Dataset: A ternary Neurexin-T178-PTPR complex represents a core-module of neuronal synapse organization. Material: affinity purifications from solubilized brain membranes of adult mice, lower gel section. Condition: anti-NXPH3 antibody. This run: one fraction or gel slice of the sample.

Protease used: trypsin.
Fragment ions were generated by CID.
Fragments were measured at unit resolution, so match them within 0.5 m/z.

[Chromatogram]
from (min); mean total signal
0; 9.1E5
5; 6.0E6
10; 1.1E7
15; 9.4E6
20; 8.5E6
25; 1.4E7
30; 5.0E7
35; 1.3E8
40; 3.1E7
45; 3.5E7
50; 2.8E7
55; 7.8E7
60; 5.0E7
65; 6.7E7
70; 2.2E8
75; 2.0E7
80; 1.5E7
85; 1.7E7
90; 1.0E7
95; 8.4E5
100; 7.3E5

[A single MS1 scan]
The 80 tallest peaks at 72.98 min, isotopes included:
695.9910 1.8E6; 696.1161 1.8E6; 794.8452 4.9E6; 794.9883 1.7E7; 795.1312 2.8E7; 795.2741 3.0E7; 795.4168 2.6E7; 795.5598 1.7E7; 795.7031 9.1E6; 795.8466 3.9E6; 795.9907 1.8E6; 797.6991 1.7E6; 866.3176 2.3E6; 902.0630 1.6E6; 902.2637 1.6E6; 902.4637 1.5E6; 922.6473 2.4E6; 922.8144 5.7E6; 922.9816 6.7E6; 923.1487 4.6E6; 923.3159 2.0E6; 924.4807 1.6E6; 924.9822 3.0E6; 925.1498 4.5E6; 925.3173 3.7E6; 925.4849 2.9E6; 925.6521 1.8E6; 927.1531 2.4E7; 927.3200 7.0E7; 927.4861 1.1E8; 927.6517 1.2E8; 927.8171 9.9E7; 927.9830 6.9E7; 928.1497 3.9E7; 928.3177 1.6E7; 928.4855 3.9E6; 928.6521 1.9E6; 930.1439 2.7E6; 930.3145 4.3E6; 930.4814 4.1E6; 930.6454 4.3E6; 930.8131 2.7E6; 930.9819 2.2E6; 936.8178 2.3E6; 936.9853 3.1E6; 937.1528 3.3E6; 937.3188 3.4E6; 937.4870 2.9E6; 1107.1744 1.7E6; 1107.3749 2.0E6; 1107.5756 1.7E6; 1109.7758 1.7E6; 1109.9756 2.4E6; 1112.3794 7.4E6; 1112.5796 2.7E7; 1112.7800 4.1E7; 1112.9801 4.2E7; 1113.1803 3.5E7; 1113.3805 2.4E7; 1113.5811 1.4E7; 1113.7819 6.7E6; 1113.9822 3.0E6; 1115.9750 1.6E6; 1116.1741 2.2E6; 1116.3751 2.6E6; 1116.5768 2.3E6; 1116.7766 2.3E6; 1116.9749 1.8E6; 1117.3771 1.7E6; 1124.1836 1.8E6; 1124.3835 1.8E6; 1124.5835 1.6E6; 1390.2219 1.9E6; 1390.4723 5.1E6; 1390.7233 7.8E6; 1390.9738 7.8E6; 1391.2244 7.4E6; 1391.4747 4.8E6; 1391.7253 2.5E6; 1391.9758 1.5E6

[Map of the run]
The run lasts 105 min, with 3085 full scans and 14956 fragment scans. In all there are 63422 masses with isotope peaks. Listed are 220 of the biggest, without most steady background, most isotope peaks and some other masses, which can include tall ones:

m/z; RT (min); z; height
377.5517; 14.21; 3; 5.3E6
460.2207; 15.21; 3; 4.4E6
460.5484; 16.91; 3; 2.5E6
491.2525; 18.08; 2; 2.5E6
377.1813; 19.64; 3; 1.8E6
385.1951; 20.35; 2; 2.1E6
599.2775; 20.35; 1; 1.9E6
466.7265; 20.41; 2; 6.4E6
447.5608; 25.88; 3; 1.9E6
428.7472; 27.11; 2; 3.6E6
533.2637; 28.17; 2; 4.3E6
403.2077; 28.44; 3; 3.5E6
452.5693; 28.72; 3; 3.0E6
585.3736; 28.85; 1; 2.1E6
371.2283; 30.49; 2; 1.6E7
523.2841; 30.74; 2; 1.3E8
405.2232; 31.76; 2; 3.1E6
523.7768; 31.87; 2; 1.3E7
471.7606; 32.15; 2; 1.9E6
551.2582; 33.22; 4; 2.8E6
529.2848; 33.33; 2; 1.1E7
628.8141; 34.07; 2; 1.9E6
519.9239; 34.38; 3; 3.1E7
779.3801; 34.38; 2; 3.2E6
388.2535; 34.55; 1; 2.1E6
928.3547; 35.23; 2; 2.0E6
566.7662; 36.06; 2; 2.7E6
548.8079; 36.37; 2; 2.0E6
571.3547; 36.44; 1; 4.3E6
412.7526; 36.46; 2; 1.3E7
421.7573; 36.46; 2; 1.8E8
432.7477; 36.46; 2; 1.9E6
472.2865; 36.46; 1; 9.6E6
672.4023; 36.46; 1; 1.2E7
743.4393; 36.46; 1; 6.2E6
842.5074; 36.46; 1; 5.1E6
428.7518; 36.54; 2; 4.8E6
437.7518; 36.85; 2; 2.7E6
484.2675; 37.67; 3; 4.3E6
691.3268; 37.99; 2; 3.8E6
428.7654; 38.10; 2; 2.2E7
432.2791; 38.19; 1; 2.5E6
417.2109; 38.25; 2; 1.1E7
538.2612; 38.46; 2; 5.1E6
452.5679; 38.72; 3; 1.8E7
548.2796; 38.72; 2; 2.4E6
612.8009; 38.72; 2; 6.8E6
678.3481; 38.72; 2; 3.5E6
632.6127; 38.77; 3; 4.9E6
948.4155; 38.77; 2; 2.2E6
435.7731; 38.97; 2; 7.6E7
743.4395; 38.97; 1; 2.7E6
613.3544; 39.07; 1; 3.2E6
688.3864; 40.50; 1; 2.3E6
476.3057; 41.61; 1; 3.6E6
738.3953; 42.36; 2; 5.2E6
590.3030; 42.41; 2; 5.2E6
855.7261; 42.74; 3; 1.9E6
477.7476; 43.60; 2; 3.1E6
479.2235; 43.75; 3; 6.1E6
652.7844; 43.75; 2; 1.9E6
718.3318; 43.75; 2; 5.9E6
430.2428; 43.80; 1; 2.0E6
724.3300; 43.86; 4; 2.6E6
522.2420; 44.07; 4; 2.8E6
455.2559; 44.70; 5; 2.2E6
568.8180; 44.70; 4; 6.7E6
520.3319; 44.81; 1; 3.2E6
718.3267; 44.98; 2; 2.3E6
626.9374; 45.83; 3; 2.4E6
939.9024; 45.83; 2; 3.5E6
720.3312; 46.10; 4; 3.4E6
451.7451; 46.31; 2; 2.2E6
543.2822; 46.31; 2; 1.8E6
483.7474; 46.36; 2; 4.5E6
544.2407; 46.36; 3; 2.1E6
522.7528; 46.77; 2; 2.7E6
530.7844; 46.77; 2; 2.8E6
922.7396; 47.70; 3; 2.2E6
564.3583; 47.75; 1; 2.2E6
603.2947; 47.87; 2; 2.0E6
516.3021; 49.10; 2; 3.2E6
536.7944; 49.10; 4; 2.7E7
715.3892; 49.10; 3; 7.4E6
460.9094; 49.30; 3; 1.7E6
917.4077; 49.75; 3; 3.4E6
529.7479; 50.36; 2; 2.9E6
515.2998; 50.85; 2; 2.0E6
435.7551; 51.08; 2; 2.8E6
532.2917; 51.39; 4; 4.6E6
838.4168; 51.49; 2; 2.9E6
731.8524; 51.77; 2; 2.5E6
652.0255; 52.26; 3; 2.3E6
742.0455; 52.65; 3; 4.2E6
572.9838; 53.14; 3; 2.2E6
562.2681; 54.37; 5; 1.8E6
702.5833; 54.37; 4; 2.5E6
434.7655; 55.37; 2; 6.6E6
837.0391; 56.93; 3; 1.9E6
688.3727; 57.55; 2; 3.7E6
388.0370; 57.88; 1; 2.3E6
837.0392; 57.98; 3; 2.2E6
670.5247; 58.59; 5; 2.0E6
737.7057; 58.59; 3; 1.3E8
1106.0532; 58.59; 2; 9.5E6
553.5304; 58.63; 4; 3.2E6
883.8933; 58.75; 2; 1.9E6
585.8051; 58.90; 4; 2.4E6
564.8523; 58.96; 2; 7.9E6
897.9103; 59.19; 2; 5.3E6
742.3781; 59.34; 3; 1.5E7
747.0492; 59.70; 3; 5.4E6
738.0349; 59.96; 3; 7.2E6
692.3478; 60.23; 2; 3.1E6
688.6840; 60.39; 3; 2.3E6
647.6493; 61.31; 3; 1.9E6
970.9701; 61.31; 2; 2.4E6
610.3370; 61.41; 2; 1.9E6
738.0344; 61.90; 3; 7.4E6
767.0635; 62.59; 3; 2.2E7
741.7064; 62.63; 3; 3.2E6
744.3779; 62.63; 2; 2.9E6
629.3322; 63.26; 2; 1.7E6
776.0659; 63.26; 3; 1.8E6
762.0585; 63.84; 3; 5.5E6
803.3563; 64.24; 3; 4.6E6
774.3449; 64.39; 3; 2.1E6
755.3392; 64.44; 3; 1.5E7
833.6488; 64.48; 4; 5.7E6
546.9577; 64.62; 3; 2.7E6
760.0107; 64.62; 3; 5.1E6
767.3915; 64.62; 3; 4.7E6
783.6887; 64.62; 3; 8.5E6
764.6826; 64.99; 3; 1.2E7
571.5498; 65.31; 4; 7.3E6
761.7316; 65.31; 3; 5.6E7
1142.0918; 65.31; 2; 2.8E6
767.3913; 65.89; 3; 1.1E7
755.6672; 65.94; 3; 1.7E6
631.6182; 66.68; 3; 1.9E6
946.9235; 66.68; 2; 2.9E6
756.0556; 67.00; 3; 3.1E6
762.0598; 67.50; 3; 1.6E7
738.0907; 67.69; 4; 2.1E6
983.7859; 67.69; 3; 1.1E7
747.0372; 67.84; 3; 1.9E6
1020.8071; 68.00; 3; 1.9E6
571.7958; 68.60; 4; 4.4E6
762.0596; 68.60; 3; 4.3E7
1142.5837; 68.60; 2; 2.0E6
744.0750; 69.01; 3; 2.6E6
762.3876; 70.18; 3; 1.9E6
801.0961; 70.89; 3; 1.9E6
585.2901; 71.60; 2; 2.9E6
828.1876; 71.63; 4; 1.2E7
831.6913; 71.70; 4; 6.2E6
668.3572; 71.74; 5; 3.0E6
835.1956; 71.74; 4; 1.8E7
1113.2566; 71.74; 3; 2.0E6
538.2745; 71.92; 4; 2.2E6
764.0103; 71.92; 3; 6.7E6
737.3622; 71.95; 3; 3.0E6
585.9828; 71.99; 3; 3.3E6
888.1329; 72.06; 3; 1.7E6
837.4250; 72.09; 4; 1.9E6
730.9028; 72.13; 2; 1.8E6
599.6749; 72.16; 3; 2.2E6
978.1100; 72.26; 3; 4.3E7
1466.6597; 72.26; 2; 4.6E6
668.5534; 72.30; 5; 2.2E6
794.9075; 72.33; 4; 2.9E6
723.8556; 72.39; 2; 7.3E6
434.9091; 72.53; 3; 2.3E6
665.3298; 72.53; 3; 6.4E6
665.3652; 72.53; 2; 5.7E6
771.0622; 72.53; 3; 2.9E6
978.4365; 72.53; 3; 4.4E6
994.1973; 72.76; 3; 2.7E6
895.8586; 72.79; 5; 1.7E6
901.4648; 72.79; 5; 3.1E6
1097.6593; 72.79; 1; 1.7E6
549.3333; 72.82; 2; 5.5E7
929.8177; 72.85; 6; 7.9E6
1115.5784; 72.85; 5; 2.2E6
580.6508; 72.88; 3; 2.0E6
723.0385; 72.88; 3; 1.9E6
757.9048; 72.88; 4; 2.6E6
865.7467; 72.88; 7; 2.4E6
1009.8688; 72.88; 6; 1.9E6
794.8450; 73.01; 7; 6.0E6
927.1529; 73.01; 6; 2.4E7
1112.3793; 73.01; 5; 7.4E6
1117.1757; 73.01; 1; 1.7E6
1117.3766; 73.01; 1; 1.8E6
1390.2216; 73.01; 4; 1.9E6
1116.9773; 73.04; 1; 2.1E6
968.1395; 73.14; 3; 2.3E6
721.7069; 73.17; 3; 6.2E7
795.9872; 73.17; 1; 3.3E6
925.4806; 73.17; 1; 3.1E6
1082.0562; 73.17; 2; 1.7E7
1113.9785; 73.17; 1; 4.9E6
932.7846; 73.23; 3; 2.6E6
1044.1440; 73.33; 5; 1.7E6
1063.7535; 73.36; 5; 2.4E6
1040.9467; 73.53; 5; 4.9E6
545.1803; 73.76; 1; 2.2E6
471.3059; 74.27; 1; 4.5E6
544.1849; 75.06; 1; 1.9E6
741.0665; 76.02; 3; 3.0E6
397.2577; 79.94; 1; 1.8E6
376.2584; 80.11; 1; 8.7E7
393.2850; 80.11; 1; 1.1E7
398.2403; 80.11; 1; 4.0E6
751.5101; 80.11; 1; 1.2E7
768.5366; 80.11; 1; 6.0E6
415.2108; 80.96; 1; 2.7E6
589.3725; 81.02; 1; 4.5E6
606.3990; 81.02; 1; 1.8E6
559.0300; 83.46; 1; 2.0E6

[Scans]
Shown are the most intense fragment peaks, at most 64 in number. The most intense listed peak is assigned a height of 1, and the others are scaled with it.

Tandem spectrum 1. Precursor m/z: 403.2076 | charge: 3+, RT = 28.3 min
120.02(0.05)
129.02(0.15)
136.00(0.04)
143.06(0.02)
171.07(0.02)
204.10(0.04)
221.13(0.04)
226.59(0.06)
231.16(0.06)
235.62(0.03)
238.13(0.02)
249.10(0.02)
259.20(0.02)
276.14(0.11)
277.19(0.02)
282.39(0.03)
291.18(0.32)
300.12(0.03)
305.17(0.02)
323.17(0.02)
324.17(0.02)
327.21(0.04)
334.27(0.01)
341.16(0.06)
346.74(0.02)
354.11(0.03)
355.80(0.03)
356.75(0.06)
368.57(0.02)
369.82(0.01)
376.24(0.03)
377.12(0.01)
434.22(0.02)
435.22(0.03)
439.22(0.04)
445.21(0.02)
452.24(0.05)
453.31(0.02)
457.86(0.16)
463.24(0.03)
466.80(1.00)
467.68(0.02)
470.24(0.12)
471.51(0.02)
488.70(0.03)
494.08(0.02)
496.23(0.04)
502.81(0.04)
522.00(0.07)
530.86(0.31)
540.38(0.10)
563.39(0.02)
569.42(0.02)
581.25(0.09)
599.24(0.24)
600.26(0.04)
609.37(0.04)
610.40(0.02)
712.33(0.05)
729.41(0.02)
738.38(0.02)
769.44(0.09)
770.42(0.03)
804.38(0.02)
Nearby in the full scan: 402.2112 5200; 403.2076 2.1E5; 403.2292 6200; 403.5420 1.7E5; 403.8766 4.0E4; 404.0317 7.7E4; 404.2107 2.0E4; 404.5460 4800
Explained peaks: y1-18 (129.02), imm(Y) (136.00), y3^2 (171.07), y2 (204.10), y4^2 (235.62), b2 (276.14), y5-18^2 (291.18), y5^2 (300.12), y3-17 (324.17), y3 (341.16), y6^2 (356.75), b7^2 (434.22), b3 (439.22), y4-18 (452.24), y8-18^2 (457.86), y8^2 (466.80), y4 (470.24), b4 (496.23), b8^2 (502.81), y9^2 (530.86), y5-18 (581.25), y5 (599.24), y5 isotope (600.26), b5 (609.37), b5 isotope (610.40), y6 (712.33), b6 (738.38), y7 (769.44), y7 isotope (770.42)
Candidate: FKYGIEEHGK
Assignment confidence: confident
Protein: Gap junction alpha-1 protein (Gja1, P23242)

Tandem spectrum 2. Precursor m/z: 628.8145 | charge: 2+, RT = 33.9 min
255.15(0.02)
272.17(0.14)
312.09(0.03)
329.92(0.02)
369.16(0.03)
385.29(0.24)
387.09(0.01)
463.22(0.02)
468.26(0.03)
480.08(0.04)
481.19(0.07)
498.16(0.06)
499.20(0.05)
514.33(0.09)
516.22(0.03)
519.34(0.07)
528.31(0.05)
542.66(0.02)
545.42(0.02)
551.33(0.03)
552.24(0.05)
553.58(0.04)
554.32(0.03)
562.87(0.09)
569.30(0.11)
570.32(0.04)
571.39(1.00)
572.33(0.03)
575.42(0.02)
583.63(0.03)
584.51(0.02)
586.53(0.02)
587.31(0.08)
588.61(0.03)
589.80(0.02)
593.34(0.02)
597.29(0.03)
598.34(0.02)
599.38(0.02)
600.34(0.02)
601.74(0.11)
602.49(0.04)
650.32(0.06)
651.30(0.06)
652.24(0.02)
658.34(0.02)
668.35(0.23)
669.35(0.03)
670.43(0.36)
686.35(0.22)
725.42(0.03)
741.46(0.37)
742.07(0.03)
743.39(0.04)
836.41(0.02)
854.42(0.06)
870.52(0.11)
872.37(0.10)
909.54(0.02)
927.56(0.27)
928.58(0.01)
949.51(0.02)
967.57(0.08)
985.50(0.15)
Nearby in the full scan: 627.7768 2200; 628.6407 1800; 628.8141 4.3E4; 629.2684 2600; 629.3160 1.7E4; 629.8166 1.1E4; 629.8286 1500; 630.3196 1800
Explained peaks: y2 (272.17), b4-18 (312.09), b5-18 (369.16), y3 (385.29), b6-18 (498.16), y4 (514.33), b6 (516.22), y10^2 (528.31), y5-17 (554.32), y11-18^2 (562.87), b7-18 (569.30), y5 (571.39), y5 isotope (572.33), b7 (587.31), y12^2 (600.34), a8 (658.34), b8-18 (668.35), y6 (670.43), b8 (686.35), b9-18 (725.42), y7 (741.46), b9 (743.39), b10-18 (854.42), y8 (870.52), b10 (872.37), y9-18 (909.54), y9 (927.56), y9 isotope (928.58), b11-18 (967.57), b11 (985.50)
Candidate: GGSQGEAVGELPR
Assignment confidence: confident
Protein: 2',3'-cyclic-nucleotide 3'-phosphodiesterase (Cnp, P16330)

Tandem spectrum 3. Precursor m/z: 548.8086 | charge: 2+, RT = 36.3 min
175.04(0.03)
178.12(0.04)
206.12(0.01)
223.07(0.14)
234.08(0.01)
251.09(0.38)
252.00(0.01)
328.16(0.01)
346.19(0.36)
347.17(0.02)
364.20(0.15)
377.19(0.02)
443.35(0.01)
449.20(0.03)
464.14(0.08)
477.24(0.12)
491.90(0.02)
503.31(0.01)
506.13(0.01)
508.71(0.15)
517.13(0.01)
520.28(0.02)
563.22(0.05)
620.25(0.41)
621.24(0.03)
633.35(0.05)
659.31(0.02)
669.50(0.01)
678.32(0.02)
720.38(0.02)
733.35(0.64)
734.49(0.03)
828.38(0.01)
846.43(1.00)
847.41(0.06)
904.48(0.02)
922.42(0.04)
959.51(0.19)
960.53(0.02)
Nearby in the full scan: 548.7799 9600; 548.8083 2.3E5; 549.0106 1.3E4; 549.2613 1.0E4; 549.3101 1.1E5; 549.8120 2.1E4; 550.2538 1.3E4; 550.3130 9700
Explained peaks: y1 (175.04), a2 (223.07), b2 (251.09), b3-18 (346.19), b3 (364.20), a4 (449.20), y4 (464.14), b4 (477.24), y5 (563.22), y6 (620.25), y6 isotope (621.24), b6 (633.35), b7 (720.38), y7 (733.35), y7 isotope (734.49), y8 (846.43), y8 isotope (847.41), b9 (922.42), y9 (959.51), y9 isotope (960.53)
Candidate: HLIIGVSSDR
Assignment confidence: confident
Protein: ATP synthase F(1) complex subunit gamma, mitochondrial (Atp5f1c, Q91VR2)

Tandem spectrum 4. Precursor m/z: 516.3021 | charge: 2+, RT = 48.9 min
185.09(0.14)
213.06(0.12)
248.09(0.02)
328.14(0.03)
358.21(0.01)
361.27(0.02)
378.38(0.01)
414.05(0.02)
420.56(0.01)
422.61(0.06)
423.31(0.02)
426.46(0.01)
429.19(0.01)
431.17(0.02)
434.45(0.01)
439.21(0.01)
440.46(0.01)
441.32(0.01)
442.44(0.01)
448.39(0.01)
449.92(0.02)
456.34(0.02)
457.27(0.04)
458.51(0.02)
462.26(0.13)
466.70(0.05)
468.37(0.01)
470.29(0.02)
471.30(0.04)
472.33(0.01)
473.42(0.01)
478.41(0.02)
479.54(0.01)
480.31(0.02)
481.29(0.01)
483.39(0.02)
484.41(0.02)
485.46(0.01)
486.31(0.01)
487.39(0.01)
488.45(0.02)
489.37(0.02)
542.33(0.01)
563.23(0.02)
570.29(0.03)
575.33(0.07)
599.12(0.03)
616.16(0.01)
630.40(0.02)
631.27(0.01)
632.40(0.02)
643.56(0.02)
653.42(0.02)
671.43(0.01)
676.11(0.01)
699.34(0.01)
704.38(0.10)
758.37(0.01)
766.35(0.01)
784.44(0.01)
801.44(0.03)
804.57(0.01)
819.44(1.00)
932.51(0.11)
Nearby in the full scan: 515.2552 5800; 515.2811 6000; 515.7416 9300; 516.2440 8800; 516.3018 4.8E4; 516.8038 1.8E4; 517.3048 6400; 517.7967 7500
Explained peaks: a2 (185.09), b2 (213.06), b3 (328.14), y3 (361.27), b4 (457.27), y4 (462.26), y8^2 (466.70), b5 (570.29), y5 (575.33), y6 (704.38), y7-18 (801.44), y7 (819.44), y8 (932.51)
Candidate: VLDELTLTK
Assignment confidence: confident
Protein: Keratin, type I cytoskeletal 10 (KRT10, P13645, Homo sapiens) (or a close relative), a common contaminant

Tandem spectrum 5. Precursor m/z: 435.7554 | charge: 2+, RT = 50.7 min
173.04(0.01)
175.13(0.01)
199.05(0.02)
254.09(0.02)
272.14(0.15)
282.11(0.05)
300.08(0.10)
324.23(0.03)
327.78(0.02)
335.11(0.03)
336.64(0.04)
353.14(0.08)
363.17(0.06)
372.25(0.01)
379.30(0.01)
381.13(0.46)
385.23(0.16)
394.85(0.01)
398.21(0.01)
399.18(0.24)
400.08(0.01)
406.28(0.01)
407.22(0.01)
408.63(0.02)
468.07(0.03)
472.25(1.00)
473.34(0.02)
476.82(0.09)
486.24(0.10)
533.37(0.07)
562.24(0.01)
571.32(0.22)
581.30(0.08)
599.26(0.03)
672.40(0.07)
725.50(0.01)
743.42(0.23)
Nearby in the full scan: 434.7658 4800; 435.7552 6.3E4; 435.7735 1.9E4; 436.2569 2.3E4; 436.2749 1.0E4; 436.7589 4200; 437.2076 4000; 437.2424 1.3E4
Explained peaks: y1 (175.13), y2-18 (254.09), y2 (272.14), b4-18 (381.13), y3 (385.23), b4 (399.18), b4 isotope (400.08), b5-18 (468.07), y4 (472.25), y4 isotope (473.34), b5 (486.24), a6 (571.32), b6-18 (581.30), b6 (599.26)
Candidate: AVVESLPR
Assignment confidence: tentative
Alternative assignments: AVEVSLPR, tentative
Protein: E3 ubiquitin-protein ligase RNF181 (Rnf181, Q9CY62), if the peptide is right

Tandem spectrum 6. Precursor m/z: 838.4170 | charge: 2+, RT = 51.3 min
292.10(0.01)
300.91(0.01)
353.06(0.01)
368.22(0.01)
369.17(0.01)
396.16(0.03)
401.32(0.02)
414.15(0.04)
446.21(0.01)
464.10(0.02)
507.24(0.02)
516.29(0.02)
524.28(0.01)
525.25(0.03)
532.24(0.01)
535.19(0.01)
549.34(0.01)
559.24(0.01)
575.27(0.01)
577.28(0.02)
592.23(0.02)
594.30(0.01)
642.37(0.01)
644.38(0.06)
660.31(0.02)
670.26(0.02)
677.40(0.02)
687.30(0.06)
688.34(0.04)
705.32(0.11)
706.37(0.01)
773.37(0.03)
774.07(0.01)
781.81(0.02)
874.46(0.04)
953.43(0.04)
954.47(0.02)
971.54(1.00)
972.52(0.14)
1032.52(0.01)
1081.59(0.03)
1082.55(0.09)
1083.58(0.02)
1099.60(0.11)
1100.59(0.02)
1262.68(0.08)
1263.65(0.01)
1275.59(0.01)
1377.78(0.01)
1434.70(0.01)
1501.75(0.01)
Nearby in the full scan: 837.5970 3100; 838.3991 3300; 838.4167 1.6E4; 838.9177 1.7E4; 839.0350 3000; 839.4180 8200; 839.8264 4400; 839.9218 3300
Explained peaks: b5-18 (396.16), y3 (401.32), b5 (414.15), y4 (516.29), y5 (644.38), a7 (677.40), b7-18 (687.30), b7 (705.32), b7 isotope (706.37), y6 (773.37), y14^2 (781.81), y7 (874.46), y8-18 (953.43), y8 (971.54), y8 isotope (972.52), y9-18 (1081.59), y9-17 (1082.55), y9-17 isotope (1083.58), y9 (1099.60), y9 isotope (1100.59), y10 (1262.68), y10 isotope (1263.65), b12 (1275.59), b14 (1501.75)
Candidate: IGAGDYQPTEQDILR
Assignment confidence: confident
Protein: Guanine nucleotide-binding protein G(o) subunit alpha (Gnao1, P18872)

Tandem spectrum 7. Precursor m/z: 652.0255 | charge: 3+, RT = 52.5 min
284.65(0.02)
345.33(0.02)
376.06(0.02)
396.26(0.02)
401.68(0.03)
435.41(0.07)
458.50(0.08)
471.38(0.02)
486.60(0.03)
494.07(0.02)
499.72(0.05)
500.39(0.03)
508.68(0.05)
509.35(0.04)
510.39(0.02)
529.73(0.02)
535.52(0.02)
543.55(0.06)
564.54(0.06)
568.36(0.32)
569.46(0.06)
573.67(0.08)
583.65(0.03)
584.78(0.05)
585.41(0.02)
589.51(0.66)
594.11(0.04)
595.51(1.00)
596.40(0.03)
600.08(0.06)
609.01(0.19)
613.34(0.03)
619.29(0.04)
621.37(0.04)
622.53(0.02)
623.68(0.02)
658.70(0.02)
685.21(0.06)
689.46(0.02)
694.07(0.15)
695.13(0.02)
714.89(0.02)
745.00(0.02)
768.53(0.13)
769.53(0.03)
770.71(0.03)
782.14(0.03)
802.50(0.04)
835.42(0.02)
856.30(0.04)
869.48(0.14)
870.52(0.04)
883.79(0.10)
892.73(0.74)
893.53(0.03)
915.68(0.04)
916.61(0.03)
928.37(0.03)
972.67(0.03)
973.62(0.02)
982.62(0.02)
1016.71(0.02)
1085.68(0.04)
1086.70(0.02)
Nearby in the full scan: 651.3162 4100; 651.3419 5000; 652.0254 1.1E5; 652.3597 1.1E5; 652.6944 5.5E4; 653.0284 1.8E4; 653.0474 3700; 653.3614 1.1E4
Explained peaks: b10^2 (543.55), y5 (568.36), y5 isotope (569.46), b11^2 (594.11), y16^3 (595.51), y6-18 (621.37), y6-18 isotope (622.53), b13^2 (694.07), y7 (768.53), y7 isotope (769.53), y8 (869.48), y8 isotope (870.52), y16-18^2 (883.79), y16^2 (892.73), b9 (972.67), b9 isotope (973.62), y9 (982.62), b10 (1085.68), b10 isotope (1086.70)
Candidate: VAPEEHPVLLTEAPLNPK
Assignment confidence: fairly confident
Protein: Actin, cytoplasmic 2 (Actg1, P63260) (or a close relative)

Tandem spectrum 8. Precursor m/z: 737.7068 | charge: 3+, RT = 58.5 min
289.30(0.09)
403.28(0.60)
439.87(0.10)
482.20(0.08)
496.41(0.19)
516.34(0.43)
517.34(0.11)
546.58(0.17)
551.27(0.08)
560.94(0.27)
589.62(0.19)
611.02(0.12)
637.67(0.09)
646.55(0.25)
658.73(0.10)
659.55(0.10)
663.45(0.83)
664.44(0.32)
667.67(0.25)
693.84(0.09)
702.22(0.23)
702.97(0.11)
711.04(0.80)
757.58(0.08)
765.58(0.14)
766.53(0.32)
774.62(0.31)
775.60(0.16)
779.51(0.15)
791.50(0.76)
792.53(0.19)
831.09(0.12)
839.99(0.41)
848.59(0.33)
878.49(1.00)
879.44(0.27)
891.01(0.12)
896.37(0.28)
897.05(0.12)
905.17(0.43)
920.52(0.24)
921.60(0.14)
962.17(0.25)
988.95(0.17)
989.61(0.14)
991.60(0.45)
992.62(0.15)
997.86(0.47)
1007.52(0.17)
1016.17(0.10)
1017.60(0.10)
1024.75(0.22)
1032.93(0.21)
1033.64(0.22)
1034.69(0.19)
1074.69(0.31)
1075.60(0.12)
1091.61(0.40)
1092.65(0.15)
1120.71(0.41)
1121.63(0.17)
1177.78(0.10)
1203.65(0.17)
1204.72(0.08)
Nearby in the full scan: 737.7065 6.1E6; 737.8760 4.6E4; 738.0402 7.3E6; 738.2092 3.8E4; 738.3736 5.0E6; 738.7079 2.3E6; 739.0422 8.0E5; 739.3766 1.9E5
Explained peaks: y3 (289.30), y4 (403.28), b8^2 (439.87), b9^2 (496.41), y5 (516.34), y5 isotope (517.34), y10^2 (546.58), b5 (551.27), b10^2 (560.94), b11^2 (589.62), y11^2 (611.02), b12^2 (646.55), y6 (663.45), y12^2 (667.67), b13^2 (711.04), y14^2 (774.62), b7 (779.51), y7 (791.50), y7 isotope (792.53), y15^2 (831.09), b15^2 (848.59), b8 (878.49), b8 isotope (879.44), b16^2 (905.17), y8 (920.52), y8 isotope (921.60), b17^2 (962.17), b9 (991.60), b9 isotope (992.62), b18^2 (997.86), y9-17 (1017.60), b19^2 (1032.93), y10 (1091.61), y10 isotope (1092.65), b10 (1120.71), b10 isotope (1121.63), b11 (1177.78), y11-17 (1203.65), y11-17 isotope (1204.72)
Candidate: LGEHNIDVLEGNEQFINAAK
Assignment confidence: confident
Protein: Trypsin (P00761, Sus scrofa), a common contaminant

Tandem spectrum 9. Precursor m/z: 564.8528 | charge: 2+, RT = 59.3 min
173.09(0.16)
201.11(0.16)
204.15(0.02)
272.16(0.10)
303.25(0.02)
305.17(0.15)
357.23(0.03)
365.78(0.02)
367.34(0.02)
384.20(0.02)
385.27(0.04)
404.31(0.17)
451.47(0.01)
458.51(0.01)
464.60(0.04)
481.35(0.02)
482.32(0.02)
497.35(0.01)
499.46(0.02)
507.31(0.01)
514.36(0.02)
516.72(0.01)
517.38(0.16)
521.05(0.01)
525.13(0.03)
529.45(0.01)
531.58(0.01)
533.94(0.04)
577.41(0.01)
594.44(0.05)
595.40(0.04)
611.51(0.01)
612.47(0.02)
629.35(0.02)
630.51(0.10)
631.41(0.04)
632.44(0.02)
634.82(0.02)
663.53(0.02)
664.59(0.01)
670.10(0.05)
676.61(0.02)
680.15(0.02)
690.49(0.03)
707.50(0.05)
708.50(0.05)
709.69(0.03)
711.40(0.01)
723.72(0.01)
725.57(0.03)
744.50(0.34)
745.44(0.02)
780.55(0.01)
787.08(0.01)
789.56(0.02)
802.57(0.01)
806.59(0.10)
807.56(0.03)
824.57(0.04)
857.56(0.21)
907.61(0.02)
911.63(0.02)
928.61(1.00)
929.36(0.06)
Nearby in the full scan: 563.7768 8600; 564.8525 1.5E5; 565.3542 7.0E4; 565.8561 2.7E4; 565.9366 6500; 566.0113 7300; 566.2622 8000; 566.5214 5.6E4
Explained peaks: a2 (173.09), b2 (201.11), b3 (272.16), y3 (305.17), a4 (357.23), b4 (385.27), y4 (404.31), b5-18 (481.35), b5-17 (482.32), y5 (517.38), b6-18 (594.44), y6 (630.51), y6 isotope (631.41), b7-18 (707.50), b7 (725.57), y7 (744.50), y7 isotope (745.44), b8-18 (806.59), b8 (824.57), y8 (857.56), y9 (928.61)
Candidate: TVALNLLVTGK
Assignment confidence: confident
Protein: Neurexophilin-3 (Nxph3, Q91VX5)

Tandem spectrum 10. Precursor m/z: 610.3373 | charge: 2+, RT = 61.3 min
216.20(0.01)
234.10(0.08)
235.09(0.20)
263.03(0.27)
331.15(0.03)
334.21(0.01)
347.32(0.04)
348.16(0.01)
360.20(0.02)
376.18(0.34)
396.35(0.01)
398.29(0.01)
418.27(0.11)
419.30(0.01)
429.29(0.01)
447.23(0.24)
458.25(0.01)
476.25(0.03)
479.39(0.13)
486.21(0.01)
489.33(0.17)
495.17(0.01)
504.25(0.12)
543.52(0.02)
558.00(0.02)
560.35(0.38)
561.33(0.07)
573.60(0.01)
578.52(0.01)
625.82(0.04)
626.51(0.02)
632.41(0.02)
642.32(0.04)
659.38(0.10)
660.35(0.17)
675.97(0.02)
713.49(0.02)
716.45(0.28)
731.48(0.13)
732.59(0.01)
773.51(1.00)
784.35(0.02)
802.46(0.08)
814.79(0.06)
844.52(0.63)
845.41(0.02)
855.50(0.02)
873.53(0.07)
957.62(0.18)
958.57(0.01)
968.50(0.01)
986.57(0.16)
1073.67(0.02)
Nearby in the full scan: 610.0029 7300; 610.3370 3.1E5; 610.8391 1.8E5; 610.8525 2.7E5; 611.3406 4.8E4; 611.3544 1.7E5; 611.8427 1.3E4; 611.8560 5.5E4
Explained peaks: y2 (234.10), a2 (235.09), b2 (263.03), y3 (347.32), b3 (376.18), y4 (418.27), b4 (447.23), a5 (476.25), y11^2 (479.39), y5 (489.33), b5 (504.25), y6 (560.35), b6 (561.33), a7 (632.41), y7 (659.38), b7 (660.35), b8-18 (713.49), y8 (716.45), b8 (731.48), b8 isotope (732.59), y9 (773.51), b9 (802.46), y10 (844.52), y10 isotope (845.41), b10-18 (855.50), b10 (873.53), y11 (957.62), b11-18 (968.50), b11 (986.57), b12 (1073.67)
Candidate: DFLAGGVAAAISK
Assignment confidence: confident
Protein: ADP/ATP translocase 2 (Slc25a5, P51881)

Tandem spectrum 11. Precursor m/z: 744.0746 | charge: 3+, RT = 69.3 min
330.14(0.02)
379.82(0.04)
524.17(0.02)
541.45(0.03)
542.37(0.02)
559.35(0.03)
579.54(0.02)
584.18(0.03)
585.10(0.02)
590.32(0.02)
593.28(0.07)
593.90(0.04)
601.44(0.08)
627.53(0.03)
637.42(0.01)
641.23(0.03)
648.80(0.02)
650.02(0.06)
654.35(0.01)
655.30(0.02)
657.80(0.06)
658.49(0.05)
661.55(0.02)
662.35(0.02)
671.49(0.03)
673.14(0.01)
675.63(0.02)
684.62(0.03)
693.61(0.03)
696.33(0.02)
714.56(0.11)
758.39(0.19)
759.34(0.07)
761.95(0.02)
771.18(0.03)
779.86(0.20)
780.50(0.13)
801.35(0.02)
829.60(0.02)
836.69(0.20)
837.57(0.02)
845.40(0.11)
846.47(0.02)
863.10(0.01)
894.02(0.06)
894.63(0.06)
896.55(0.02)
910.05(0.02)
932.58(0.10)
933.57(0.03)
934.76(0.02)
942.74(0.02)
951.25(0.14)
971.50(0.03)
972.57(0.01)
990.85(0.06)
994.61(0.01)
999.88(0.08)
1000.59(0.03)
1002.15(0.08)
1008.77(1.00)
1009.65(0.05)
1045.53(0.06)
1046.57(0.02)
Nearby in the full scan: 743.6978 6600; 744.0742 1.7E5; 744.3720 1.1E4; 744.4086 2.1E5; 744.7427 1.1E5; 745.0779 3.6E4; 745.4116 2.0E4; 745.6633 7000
Explained peaks: b5 (559.35), y12^2 (650.02), y14^2 or b14^2 (779.86), b7-18 (801.35), y15^2 (836.69), y16^2 (894.02), b8 (932.58), b8 isotope (933.57), y17^2 (951.25), y18-18^2 or y18-17^2 (999.88), y18^2 (1008.77), b9 (1045.53), b9 isotope (1046.57)
Candidate: TLDNDIM[+15.9949]LIKLSSPVTLNAR
Assignment confidence: fairly confident
Protein: trypsin (Try10, Q792Z1)

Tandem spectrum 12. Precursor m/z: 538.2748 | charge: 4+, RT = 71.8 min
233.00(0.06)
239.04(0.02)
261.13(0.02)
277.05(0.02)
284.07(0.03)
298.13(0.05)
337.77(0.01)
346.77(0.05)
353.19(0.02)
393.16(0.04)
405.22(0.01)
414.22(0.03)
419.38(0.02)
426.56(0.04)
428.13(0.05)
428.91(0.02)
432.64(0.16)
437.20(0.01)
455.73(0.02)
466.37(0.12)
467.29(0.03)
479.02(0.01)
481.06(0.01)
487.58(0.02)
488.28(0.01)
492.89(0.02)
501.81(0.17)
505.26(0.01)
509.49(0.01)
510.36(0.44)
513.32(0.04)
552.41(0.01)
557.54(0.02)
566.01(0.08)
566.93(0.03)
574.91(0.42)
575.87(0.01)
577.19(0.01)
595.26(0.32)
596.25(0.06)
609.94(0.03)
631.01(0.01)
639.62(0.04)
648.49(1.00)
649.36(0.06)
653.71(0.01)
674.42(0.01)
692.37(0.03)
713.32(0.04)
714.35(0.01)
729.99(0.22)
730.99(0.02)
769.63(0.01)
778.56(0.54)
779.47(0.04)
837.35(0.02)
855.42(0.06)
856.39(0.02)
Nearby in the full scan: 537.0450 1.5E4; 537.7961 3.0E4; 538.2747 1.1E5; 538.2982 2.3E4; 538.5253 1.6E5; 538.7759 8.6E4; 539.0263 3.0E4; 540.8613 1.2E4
Explained peaks: b2 (239.04), b5^2 (298.13), b6^2 (346.77), y10^3 (432.64), b4 (466.37), b4 isotope (467.29), b8^2 (501.81), y8^2 (510.36), y9^2 (574.91), b5 (595.26), b5 isotope (596.25), b10^2 (609.94), y10^2 (648.49), b6 (692.37), y11^2 (729.99), y12^2 (778.56), b7 (855.42), b7 isotope (856.39)
Candidate: THNLEPYFESFINNLRR
Assignment confidence: confident
Protein: Keratin, type II cytoskeletal 1 (KRT1, P04264, Homo sapiens) (or a close relative), a common contaminant

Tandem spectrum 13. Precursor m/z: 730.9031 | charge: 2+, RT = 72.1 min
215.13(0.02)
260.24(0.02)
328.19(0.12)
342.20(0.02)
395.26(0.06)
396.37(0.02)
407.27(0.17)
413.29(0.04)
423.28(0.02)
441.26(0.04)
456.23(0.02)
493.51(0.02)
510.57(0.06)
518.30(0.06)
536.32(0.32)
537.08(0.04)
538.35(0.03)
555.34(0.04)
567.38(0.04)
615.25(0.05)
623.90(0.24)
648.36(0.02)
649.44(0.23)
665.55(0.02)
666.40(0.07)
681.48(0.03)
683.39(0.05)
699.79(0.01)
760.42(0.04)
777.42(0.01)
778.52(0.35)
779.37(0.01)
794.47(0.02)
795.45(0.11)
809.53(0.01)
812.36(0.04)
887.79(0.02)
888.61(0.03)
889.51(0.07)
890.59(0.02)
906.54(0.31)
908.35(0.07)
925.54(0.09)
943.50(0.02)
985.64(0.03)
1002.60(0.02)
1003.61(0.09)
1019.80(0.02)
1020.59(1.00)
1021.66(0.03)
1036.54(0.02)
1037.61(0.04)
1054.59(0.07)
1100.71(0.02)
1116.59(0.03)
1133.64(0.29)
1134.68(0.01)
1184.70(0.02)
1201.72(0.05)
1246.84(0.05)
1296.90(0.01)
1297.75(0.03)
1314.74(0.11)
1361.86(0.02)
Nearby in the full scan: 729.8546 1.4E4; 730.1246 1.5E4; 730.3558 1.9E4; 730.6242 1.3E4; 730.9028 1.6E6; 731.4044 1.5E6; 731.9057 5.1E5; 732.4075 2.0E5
Explained peaks: b2 (215.13), y2 (260.24), b3 (328.19), y3 (407.27), a4 (413.29), b4-18 (423.28), b4 (441.26), y4-18 (518.30), y4 (536.32), b5-17 (538.35), b5 (555.34), y9^2 (567.38), y10^2 (623.90), y5 (649.44), b6-18 (665.55), b6-17 (666.40), y11^2 (681.48), b6 (683.39), y6-18 (760.42), y6 (778.52), y6 isotope (779.37), b7-18 (794.47), b7-17 (795.45), b7 (812.36), y7-18 (888.61), y7-17 (889.51), y7-17 isotope (890.59), y7 (906.54), b8 (925.54), y8-18 (1002.60), y8-17 (1003.61), y8 (1020.59), y8 isotope (1021.66), b9-18 (1036.54), b9-17 (1037.61), b9 (1054.59), y9-17 (1116.59), y9 (1133.64), y9 isotope (1134.68), b10 (1201.72), y10 (1246.84), b11-17 (1297.75), b11 (1314.74), y11 (1361.86)
Candidate: VDLLNQEIEFLK
Assignment confidence: confident
Protein: Keratin, type II cytoskeletal 2 epidermal (KRT2, P35908, Homo sapiens) (or a close relative), a common contaminant

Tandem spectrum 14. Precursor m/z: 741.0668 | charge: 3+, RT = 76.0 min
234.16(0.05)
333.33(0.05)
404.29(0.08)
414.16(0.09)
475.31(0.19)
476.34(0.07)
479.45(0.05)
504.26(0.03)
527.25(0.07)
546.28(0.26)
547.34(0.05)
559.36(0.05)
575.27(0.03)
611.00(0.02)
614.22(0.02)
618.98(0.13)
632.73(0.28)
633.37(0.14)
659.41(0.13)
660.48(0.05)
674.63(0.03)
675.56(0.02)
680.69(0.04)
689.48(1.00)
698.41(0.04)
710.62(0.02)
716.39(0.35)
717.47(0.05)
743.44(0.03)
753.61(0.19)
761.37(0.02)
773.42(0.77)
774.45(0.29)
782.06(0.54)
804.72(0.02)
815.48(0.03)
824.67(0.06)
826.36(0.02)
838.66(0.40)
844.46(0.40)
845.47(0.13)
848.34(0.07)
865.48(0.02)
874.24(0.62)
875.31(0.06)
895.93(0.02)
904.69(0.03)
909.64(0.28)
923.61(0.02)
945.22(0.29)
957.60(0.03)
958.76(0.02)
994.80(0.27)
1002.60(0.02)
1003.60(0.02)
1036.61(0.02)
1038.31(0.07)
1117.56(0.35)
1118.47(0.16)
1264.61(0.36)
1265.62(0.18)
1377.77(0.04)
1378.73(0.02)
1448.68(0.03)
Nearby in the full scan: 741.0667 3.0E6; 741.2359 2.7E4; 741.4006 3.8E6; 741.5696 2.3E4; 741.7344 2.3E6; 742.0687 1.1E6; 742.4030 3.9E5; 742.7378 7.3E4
Explained peaks: y2 (234.16), y3 (333.33), y4 (404.29), b4 (414.16), y5 (475.31), y5 isotope (476.34), y11^2 (479.45), b5 (527.25), y6 (546.28), y6 isotope (547.34), b10^2 (559.36), b6 (614.22), b11^2 (632.73), y7 (659.41), y7 isotope (660.48), y14^2 (674.63), b12^2 (689.48), y8-18 (698.41), y8 (716.39), y8 isotope (717.47), b14^2 (753.61), b7 (761.37), y9 (773.42), y9 isotope (774.45), b15^2 (782.06), y16^2 (804.72), b16^2 (838.66), y10 (844.46), y10 isotope (845.47), b17^2 (874.24), y18^2 (904.69), b18^2 (909.64), b19^2 (945.22), y11 (957.60), b20^2 (994.80), b9 (1002.60), b21^2 (1038.31), b10 (1117.56), b10 isotope (1118.47), b11 (1264.61), b11 isotope (1265.62), b12 (1377.77), b12 isotope (1378.73), b13 (1448.68)
Candidate: [+42.0106]-GDQALSFLKDFLAGGIAAAVSK
Assignment confidence: confident
Protein: ADP/ATP translocase 1 (Slc25a4, P48962)

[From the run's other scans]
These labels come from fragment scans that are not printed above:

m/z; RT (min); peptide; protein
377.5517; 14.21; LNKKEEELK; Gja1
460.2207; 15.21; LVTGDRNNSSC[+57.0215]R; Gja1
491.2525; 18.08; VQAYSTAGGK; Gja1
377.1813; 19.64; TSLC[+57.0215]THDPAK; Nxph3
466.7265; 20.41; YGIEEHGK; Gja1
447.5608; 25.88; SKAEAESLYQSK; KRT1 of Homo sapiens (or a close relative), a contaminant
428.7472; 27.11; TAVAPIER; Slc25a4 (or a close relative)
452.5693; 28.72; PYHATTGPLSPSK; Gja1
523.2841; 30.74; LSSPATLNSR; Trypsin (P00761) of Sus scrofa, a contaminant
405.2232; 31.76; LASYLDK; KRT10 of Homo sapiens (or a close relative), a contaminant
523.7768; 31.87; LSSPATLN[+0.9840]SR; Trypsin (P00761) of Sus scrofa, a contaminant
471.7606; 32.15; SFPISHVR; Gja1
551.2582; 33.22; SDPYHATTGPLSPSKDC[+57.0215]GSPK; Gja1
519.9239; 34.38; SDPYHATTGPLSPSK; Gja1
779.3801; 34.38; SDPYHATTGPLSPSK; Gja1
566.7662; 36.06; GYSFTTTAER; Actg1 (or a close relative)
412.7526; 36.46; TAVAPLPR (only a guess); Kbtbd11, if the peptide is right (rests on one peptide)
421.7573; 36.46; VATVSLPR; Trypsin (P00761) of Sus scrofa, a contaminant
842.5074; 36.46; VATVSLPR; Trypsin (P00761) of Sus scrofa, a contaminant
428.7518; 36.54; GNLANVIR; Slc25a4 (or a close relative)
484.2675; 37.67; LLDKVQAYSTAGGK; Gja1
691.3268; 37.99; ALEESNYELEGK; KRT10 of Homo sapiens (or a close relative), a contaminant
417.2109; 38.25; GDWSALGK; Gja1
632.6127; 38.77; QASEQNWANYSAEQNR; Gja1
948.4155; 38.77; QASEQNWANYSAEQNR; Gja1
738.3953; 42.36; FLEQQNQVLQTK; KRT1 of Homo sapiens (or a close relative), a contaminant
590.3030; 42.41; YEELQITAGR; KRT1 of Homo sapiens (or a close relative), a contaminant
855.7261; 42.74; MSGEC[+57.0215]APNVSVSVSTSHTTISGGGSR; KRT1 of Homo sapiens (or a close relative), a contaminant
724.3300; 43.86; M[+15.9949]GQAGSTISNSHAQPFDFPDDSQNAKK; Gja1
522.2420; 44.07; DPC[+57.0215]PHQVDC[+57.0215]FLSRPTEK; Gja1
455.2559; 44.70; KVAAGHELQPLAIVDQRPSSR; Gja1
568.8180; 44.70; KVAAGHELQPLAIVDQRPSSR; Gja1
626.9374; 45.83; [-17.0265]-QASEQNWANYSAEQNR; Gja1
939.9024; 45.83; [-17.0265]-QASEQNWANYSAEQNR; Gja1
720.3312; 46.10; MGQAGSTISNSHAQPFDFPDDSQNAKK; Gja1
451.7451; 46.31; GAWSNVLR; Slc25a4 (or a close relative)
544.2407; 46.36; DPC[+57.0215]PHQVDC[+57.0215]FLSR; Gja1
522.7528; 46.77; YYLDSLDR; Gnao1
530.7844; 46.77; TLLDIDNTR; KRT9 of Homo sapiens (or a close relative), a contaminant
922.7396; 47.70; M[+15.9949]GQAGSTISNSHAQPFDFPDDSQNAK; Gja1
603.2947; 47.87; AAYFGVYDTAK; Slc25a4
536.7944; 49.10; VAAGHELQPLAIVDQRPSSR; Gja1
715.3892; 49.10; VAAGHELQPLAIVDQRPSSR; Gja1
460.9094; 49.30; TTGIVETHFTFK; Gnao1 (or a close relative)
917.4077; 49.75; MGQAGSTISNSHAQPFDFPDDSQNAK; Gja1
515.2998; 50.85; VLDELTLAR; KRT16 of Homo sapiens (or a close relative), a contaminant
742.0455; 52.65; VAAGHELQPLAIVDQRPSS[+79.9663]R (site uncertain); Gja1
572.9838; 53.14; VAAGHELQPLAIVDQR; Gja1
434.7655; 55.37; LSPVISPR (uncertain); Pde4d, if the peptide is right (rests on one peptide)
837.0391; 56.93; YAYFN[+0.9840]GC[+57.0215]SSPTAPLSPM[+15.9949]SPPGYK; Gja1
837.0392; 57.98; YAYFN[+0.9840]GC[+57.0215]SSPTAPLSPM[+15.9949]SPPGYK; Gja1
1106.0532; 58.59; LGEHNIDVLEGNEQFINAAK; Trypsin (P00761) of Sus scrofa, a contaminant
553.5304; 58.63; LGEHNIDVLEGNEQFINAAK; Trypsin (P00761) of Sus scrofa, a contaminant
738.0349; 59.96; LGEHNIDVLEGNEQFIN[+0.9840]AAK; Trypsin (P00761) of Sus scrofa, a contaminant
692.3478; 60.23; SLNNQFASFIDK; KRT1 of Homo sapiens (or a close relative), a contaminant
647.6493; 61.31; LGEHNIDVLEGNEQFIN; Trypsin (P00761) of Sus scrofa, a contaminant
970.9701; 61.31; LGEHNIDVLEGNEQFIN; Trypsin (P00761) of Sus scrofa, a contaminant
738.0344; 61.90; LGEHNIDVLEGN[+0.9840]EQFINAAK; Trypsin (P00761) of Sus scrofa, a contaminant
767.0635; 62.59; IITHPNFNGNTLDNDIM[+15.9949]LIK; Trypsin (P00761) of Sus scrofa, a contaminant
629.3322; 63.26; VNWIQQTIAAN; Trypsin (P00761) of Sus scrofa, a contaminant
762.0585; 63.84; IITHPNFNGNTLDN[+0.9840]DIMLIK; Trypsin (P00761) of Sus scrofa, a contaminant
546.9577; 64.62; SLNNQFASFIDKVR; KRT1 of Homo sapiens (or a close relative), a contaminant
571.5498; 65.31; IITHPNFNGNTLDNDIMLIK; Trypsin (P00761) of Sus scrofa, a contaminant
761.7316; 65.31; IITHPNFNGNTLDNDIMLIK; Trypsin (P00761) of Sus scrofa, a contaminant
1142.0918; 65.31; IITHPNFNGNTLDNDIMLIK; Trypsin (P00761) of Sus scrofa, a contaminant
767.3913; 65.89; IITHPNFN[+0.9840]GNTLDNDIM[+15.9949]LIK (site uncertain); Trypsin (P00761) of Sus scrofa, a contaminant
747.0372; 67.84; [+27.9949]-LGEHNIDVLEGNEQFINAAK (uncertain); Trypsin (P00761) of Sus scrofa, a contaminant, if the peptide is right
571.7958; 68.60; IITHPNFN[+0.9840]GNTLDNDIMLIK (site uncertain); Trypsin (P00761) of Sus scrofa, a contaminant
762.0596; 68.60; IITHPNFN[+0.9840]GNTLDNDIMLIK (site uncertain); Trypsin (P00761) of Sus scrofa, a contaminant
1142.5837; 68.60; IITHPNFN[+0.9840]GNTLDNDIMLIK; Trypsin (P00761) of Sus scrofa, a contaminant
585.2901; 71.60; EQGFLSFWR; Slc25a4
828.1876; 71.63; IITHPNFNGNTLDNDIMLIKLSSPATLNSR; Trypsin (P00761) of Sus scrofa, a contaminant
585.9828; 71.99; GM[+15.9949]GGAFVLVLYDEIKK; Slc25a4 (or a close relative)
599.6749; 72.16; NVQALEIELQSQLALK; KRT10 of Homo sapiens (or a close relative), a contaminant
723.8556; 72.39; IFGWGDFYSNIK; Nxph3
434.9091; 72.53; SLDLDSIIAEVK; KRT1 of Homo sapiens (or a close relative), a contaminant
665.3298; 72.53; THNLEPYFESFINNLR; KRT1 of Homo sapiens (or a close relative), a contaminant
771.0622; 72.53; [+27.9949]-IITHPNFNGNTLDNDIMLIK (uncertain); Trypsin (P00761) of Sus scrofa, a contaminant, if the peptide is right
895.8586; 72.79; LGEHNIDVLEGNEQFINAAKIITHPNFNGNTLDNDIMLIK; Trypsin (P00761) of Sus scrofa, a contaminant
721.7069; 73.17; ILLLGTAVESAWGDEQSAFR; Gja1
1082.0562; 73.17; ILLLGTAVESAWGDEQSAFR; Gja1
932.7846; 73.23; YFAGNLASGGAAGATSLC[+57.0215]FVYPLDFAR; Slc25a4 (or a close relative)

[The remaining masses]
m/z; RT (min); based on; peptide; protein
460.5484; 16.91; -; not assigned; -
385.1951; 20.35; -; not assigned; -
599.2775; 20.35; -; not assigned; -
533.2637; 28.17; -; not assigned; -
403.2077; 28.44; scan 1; FKYGIEEHGK; Gja1
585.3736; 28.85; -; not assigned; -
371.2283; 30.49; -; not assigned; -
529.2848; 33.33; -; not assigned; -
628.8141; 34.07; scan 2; GGSQGEAVGELPR; Cnp
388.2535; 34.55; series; likely a PEG-type polymer or detergent, one of a series 44.026 Da apart in neutral mass; -
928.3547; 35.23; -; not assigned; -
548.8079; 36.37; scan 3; HLIIGVSSDR; Atp5f1c
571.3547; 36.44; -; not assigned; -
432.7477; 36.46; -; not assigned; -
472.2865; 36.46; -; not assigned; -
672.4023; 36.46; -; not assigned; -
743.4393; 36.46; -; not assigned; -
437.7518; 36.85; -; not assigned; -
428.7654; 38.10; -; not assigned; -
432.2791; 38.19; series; likely a PEG-type polymer or detergent, one of a series 44.026 Da apart in neutral mass; -
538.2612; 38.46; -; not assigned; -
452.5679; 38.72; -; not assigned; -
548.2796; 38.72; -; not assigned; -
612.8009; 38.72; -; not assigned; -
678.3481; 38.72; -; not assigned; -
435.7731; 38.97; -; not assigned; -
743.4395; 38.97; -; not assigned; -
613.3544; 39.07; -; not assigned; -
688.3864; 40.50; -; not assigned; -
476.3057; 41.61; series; likely a PEG-type polymer or detergent, one of a series 44.026 Da apart in neutral mass; -
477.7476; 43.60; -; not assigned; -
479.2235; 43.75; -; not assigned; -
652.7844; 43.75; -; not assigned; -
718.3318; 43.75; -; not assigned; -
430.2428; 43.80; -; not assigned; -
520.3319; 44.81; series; likely a PEG-type polymer or detergent, one of a series 44.026 Da apart in neutral mass; -
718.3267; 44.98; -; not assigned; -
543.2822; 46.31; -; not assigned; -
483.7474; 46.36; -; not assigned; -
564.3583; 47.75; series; likely a PEG-type polymer or detergent, one of a series 44.026 Da apart in neutral mass; -
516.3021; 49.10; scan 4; VLDELTLTK; KRT10 of Homo sapiens (or a close relative), a contaminant
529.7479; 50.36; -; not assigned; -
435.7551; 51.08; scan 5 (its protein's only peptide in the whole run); AVVESLPR (uncertain); Rnf181, if the peptide is right (rests on one peptide)
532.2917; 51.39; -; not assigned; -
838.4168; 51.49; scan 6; IGAGDYQPTEQDILR; Gnao1
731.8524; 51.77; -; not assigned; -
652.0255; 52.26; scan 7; VAPEEHPVLLTEAPLNPK; Actg1 (or a close relative)
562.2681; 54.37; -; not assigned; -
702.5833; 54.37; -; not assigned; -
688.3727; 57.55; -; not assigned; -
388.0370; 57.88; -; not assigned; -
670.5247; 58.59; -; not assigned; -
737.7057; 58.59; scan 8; LGEHNIDVLEGNEQFINAAK; Trypsin (P00761) of Sus scrofa, a contaminant
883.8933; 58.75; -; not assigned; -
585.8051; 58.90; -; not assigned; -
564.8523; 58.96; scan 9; TVALNLLVTGK; Nxph3
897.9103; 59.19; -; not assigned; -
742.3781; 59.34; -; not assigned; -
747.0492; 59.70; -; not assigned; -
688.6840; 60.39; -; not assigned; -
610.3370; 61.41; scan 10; DFLAGGVAAAISK; Slc25a5
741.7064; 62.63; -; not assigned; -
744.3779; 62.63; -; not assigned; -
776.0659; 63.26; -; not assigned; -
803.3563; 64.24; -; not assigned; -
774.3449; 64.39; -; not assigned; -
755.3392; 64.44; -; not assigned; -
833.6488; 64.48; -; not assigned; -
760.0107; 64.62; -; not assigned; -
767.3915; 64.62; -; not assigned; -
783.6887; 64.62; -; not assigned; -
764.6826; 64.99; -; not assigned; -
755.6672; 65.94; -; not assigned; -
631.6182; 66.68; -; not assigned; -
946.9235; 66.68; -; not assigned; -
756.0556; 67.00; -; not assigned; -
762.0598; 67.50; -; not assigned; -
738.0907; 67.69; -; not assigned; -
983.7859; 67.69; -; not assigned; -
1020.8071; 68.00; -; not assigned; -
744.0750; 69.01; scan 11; TLDNDIM[+15.9949]LIKLSSPVTLNAR; Try10
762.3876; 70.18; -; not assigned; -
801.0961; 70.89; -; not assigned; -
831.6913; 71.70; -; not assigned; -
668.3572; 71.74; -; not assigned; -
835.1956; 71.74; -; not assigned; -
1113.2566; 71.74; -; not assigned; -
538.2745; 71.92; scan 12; THNLEPYFESFINNLRR; KRT1 of Homo sapiens (or a close relative), a contaminant
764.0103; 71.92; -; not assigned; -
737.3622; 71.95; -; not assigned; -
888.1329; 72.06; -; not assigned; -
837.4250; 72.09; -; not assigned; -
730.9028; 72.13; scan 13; VDLLNQEIEFLK; KRT2 of Homo sapiens (or a close relative), a contaminant
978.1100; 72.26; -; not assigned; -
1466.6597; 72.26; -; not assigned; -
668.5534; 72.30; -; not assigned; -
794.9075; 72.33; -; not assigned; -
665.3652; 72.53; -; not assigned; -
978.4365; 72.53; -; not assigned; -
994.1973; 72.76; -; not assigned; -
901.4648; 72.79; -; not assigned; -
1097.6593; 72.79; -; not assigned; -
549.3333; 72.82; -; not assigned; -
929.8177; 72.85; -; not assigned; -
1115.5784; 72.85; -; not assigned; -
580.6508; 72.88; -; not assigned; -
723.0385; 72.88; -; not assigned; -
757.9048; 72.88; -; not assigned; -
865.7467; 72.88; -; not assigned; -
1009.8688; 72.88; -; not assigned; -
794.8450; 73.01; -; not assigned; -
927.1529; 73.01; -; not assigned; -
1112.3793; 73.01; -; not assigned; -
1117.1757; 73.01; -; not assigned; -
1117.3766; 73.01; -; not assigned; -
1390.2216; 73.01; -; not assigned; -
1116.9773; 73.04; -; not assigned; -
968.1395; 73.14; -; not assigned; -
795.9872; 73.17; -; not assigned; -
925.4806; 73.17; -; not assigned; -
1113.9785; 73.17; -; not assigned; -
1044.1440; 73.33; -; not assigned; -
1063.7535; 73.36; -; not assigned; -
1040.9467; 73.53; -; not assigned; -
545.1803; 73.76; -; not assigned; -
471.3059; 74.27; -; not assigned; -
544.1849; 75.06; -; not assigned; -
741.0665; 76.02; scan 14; [+42.0106]-GDQALSFLKDFLAGGIAAAVSK; Slc25a4
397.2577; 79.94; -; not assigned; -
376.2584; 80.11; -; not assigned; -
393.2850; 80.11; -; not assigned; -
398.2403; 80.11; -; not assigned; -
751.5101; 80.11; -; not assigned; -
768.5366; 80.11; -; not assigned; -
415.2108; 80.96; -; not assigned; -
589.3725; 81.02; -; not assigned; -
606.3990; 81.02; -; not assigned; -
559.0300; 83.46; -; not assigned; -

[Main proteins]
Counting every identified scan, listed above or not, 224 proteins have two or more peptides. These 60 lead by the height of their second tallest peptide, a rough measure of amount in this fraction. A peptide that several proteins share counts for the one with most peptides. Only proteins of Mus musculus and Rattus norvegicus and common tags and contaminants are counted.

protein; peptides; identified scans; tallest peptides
Trypsin (P00761, Sus scrofa), a common contaminant; 40; 429; 1.8E8 1.3E8 1.3E8
Gap junction alpha-1 protein (Gja1, P23242); 78; 501; 6.2E7 3.1E7 2.7E7
Neurexophilin-3 (Nxph3, Q91VX5); 19; 69; 7.9E6 7.3E6 1.8E6
Keratin, type II cytoskeletal 1 (KRT1, P04264, Homo sapiens), a common contaminant; 66; 145; 1.7E7 6.4E6 5.2E6
ADP/ATP translocase 1 (Slc25a4, P48962); 33; 55; 4.8E6 3.8E6 3.7E6
Keratin, type I cytoskeletal 10 (KRT10, P13645, Homo sapiens), a common contaminant; 41; 84; 3.8E6 3.5E6 3.2E6
Guanine nucleotide-binding protein G(o) subunit alpha (Gnao1, P18872); 27; 69; 3.3E6 2.9E6 2.7E6
Actin, cytoplasmic 2 (Actg1, P63260); 28; 63; 2.7E6 2.3E6 1.9E6
Keratin, type I cytoskeletal 9 (KRT9, P35527, Homo sapiens), a common contaminant; 42; 82; 2.8E6 2.0E6 1.8E6
ADP/ATP translocase 2 (Slc25a5, P51881); 13; 21; 1.9E6 1.5E6 1.5E6
2',3'-cyclic-nucleotide 3'-phosphodiesterase (Cnp, P16330); 34; 62; 1.9E6 1.4E6 1.2E6
Keratin, type I cytoskeletal 16 (KRT16, P08779, Homo sapiens), a common contaminant; 30; 48; 2.0E6 1.4E6 6.2E5
ATP synthase F(1) complex subunit gamma, mitochondrial (Atp5f1c, Q91VR2); 13; 20; 2.0E6 1.2E6 9.2E5
Alpha-S1-casein (CSN1S1, P02662, Bos taurus), a common contaminant; 8; 8; 1.4E6 1.1E6 1.6E5
Solute carrier family 25 member 3 (Slc25a3, Q8VEM8); 19; 34; 1.1E6 1.0E6 9.7E5
Seipin (Bscl2, Q9Z2E9); 16; 21; 1.4E6 1.0E6 6.2E5
Keratin, type II cytoskeletal 2 epidermal (KRT2, P35908, Homo sapiens), a common contaminant; 46; 68; 1.8E6 9.9E5 7.9E5
Calcium/calmodulin-dependent protein kinase type II subunit alpha (Camk2a, P11798); 17; 27; 8.4E5 7.4E5 6.4E5
Glyceraldehyde-3-phosphate dehydrogenase (Gapdh, P16858); 14; 24; 7.4E5 7.2E5 4.3E5
Cerebellin-1 (Cbln1, Q9R171); 8; 15; 1.5E6 7.1E5 4.3E5
Complement C1q subcomponent subunit B (C1qb, P14106); 6; 7; 9.4E5 7.0E5 4.7E5
Ubiquitin-ribosomal protein eS31 fusion protein (Rps27a, P62983) (or a close relative); 4; 11; 7.3E5 6.6E5 1.6E5
Complement C1q subcomponent subunit C (C1qc, Q02105); 7; 12; 1.0E6 6.2E5 2.9E5
Gap junction gamma-2 protein (Gjc2, Q8BQU6); 15; 25; 7.4E5 5.9E5 2.7E5
Complement C1q subcomponent subunit A (C1qa, P98086); 5; 10; 6.0E5 5.7E5 5.1E5
Myelin proteolipid protein (Plp1, P60202); 7; 8; 8.5E5 5.7E5 4.3E5
Transmembrane protein 240 (Tmem240, B2RWJ3); 11; 43; 6.8E5 5.5E5 5.3E5
Ras-related protein Rab-3A (Rab3a, P63011); 10; 17; 7.3E5 5.3E5 3.5E5
Synaptophysin (Syp, Q62277); 5; 10; 1.0E6 4.7E5 1.3E5
Calcium/calmodulin-dependent protein kinase type II subunit beta (Camk2b, P28652) (or a close relative); 3; 6; 5.7E5 4.5E5 1.7E5
Keratin, type I cytoskeletal 14 (KRT14, P02533, Homo sapiens), a common contaminant; 19; 31; 5.4E5 4.3E5 3.9E5
Mitochondrial 2-oxoglutarate/malate carrier protein (Slc25a11, Q9CR62); 15; 20; 8.4E5 4.2E5 2.7E5
MAb 31C6 light chain (LC, A0A0B6VQ20); 20; 29; 8.8E5 4.0E5 3.7E5
Myelin basic protein (Mbp, P02688, Rattus norvegicus); 10; 15; 8.1E5 4.0E5 3.6E5
Sodium/potassium-transporting ATPase subunit beta-1 (Atp1b1, P14094); 8; 12; 6.1E5 4.0E5 3.1E5
Cytochrome b-c1 complex subunit 2, mitochondrial (Uqcrc2, Q9DB77); 18; 28; 4.8E5 3.8E5 3.4E5
Gap junction beta-6 protein (Gjb6, P70689); 5; 9; 4.7E5 3.8E5 2.3E5
Lipid droplet assembly factor 1 (Ldaf1, Q922Z1); 4; 5; 5.6E5 3.3E5 4.8E4
ATP synthase F(0) complex subunit f, mitochondrial (Atp5mf, P56135); 3; 4; 3.8E5 3.3E5 4.5E4
Neuronal growth regulator 1 (Negr1, Q80Z24); 15; 27; 1.0E6 3.0E5 2.3E5
Neurexin-1 (Nrxn1, Q9CS84); 11; 18; 6.0E5 2.9E5 2.4E5
Keratin, type II cytoskeletal 5 (KRT5, P13647, Homo sapiens), a common contaminant; 6; 6; 3.1E5 2.9E5 1.1E5
Acetyl-CoA acetyltransferase, mitochondrial (Acat1, Q8QZT1); 15; 19; 3.1E5 2.6E5 2.6E5
Mitochondrial glutamate carrier 1 (Slc25a22, Q9D6M3); 11; 15; 2.9E5 2.6E5 2.6E5
AP-2 complex subunit mu (Ap2m1, P84091); 21; 24; 2.7E5 2.4E5 2.3E5
Keratin, type I cytoskeletal 17 (KRT17, Q04695, Homo sapiens), a common contaminant; 7; 9; 2.8E5 2.4E5 2.1E5
Cerebellin-4 (Cbln4, Q8BME9); 5; 5; 3.4E5 2.4E5 3.6E4
Albumin (ALB, P02769, Bos taurus), a common contaminant; 11; 11; 2.8E5 2.3E5 2.1E5
Guanine nucleotide-binding protein G(I)/G(S)/G(T) subunit beta-1 (Gnb1, P62874); 8; 8; 3.3E5 2.3E5 1.7E5
Gamma-aminobutyric acid receptor subunit gamma-2 (Gabrg2, P22723); 6; 7; 2.7E5 2.3E5 8.9E4
Keratin, type II cytoskeletal 6A (KRT6A, P02538, Homo sapiens), a common contaminant; 18; 19; 2.5E5 2.2E5 1.9E5
Myelin-oligodendrocyte glycoprotein (Mog, Q61885); 10; 11; 2.8E5 2.0E5 1.8E5
Keratin, type I cytoskeletal 17 (Krt17, Q9QWL7), a common contaminant; 8; 9; 4.0E5 2.0E5 9.1E4
Carbonic anhydrase-related protein 10 (Ca10, P61215); 5; 6; 2.4E5 2.0E5 3.4E4
Hornerin (HRNR, Q86YZ3, Homo sapiens), a common contaminant; 15; 21; 2.6E5 1.9E5 3.4E4
Non-selective voltage-gated ion channel VDAC1 (Vdac1, Q60932); 12; 14; 1.9E5 1.8E5 1.7E5
D-beta-hydroxybutyrate dehydrogenase, mitochondrial (Bdh1, Q80XN0); 12; 14; 2.5E5 1.8E5 1.7E5
Synaptotagmin-1 (Syt1, P46096); 11; 14; 1.9E5 1.8E5 1.7E5
Sideroflexin-3 (Sfxn3, Q91V61); 10; 12; 3.3E5 1.8E5 1.7E5
Cytochrome c oxidase subunit NDUFA4 (Ndufa4, Q62425); 4; 4; 2.5E5 1.8E5 1.6E5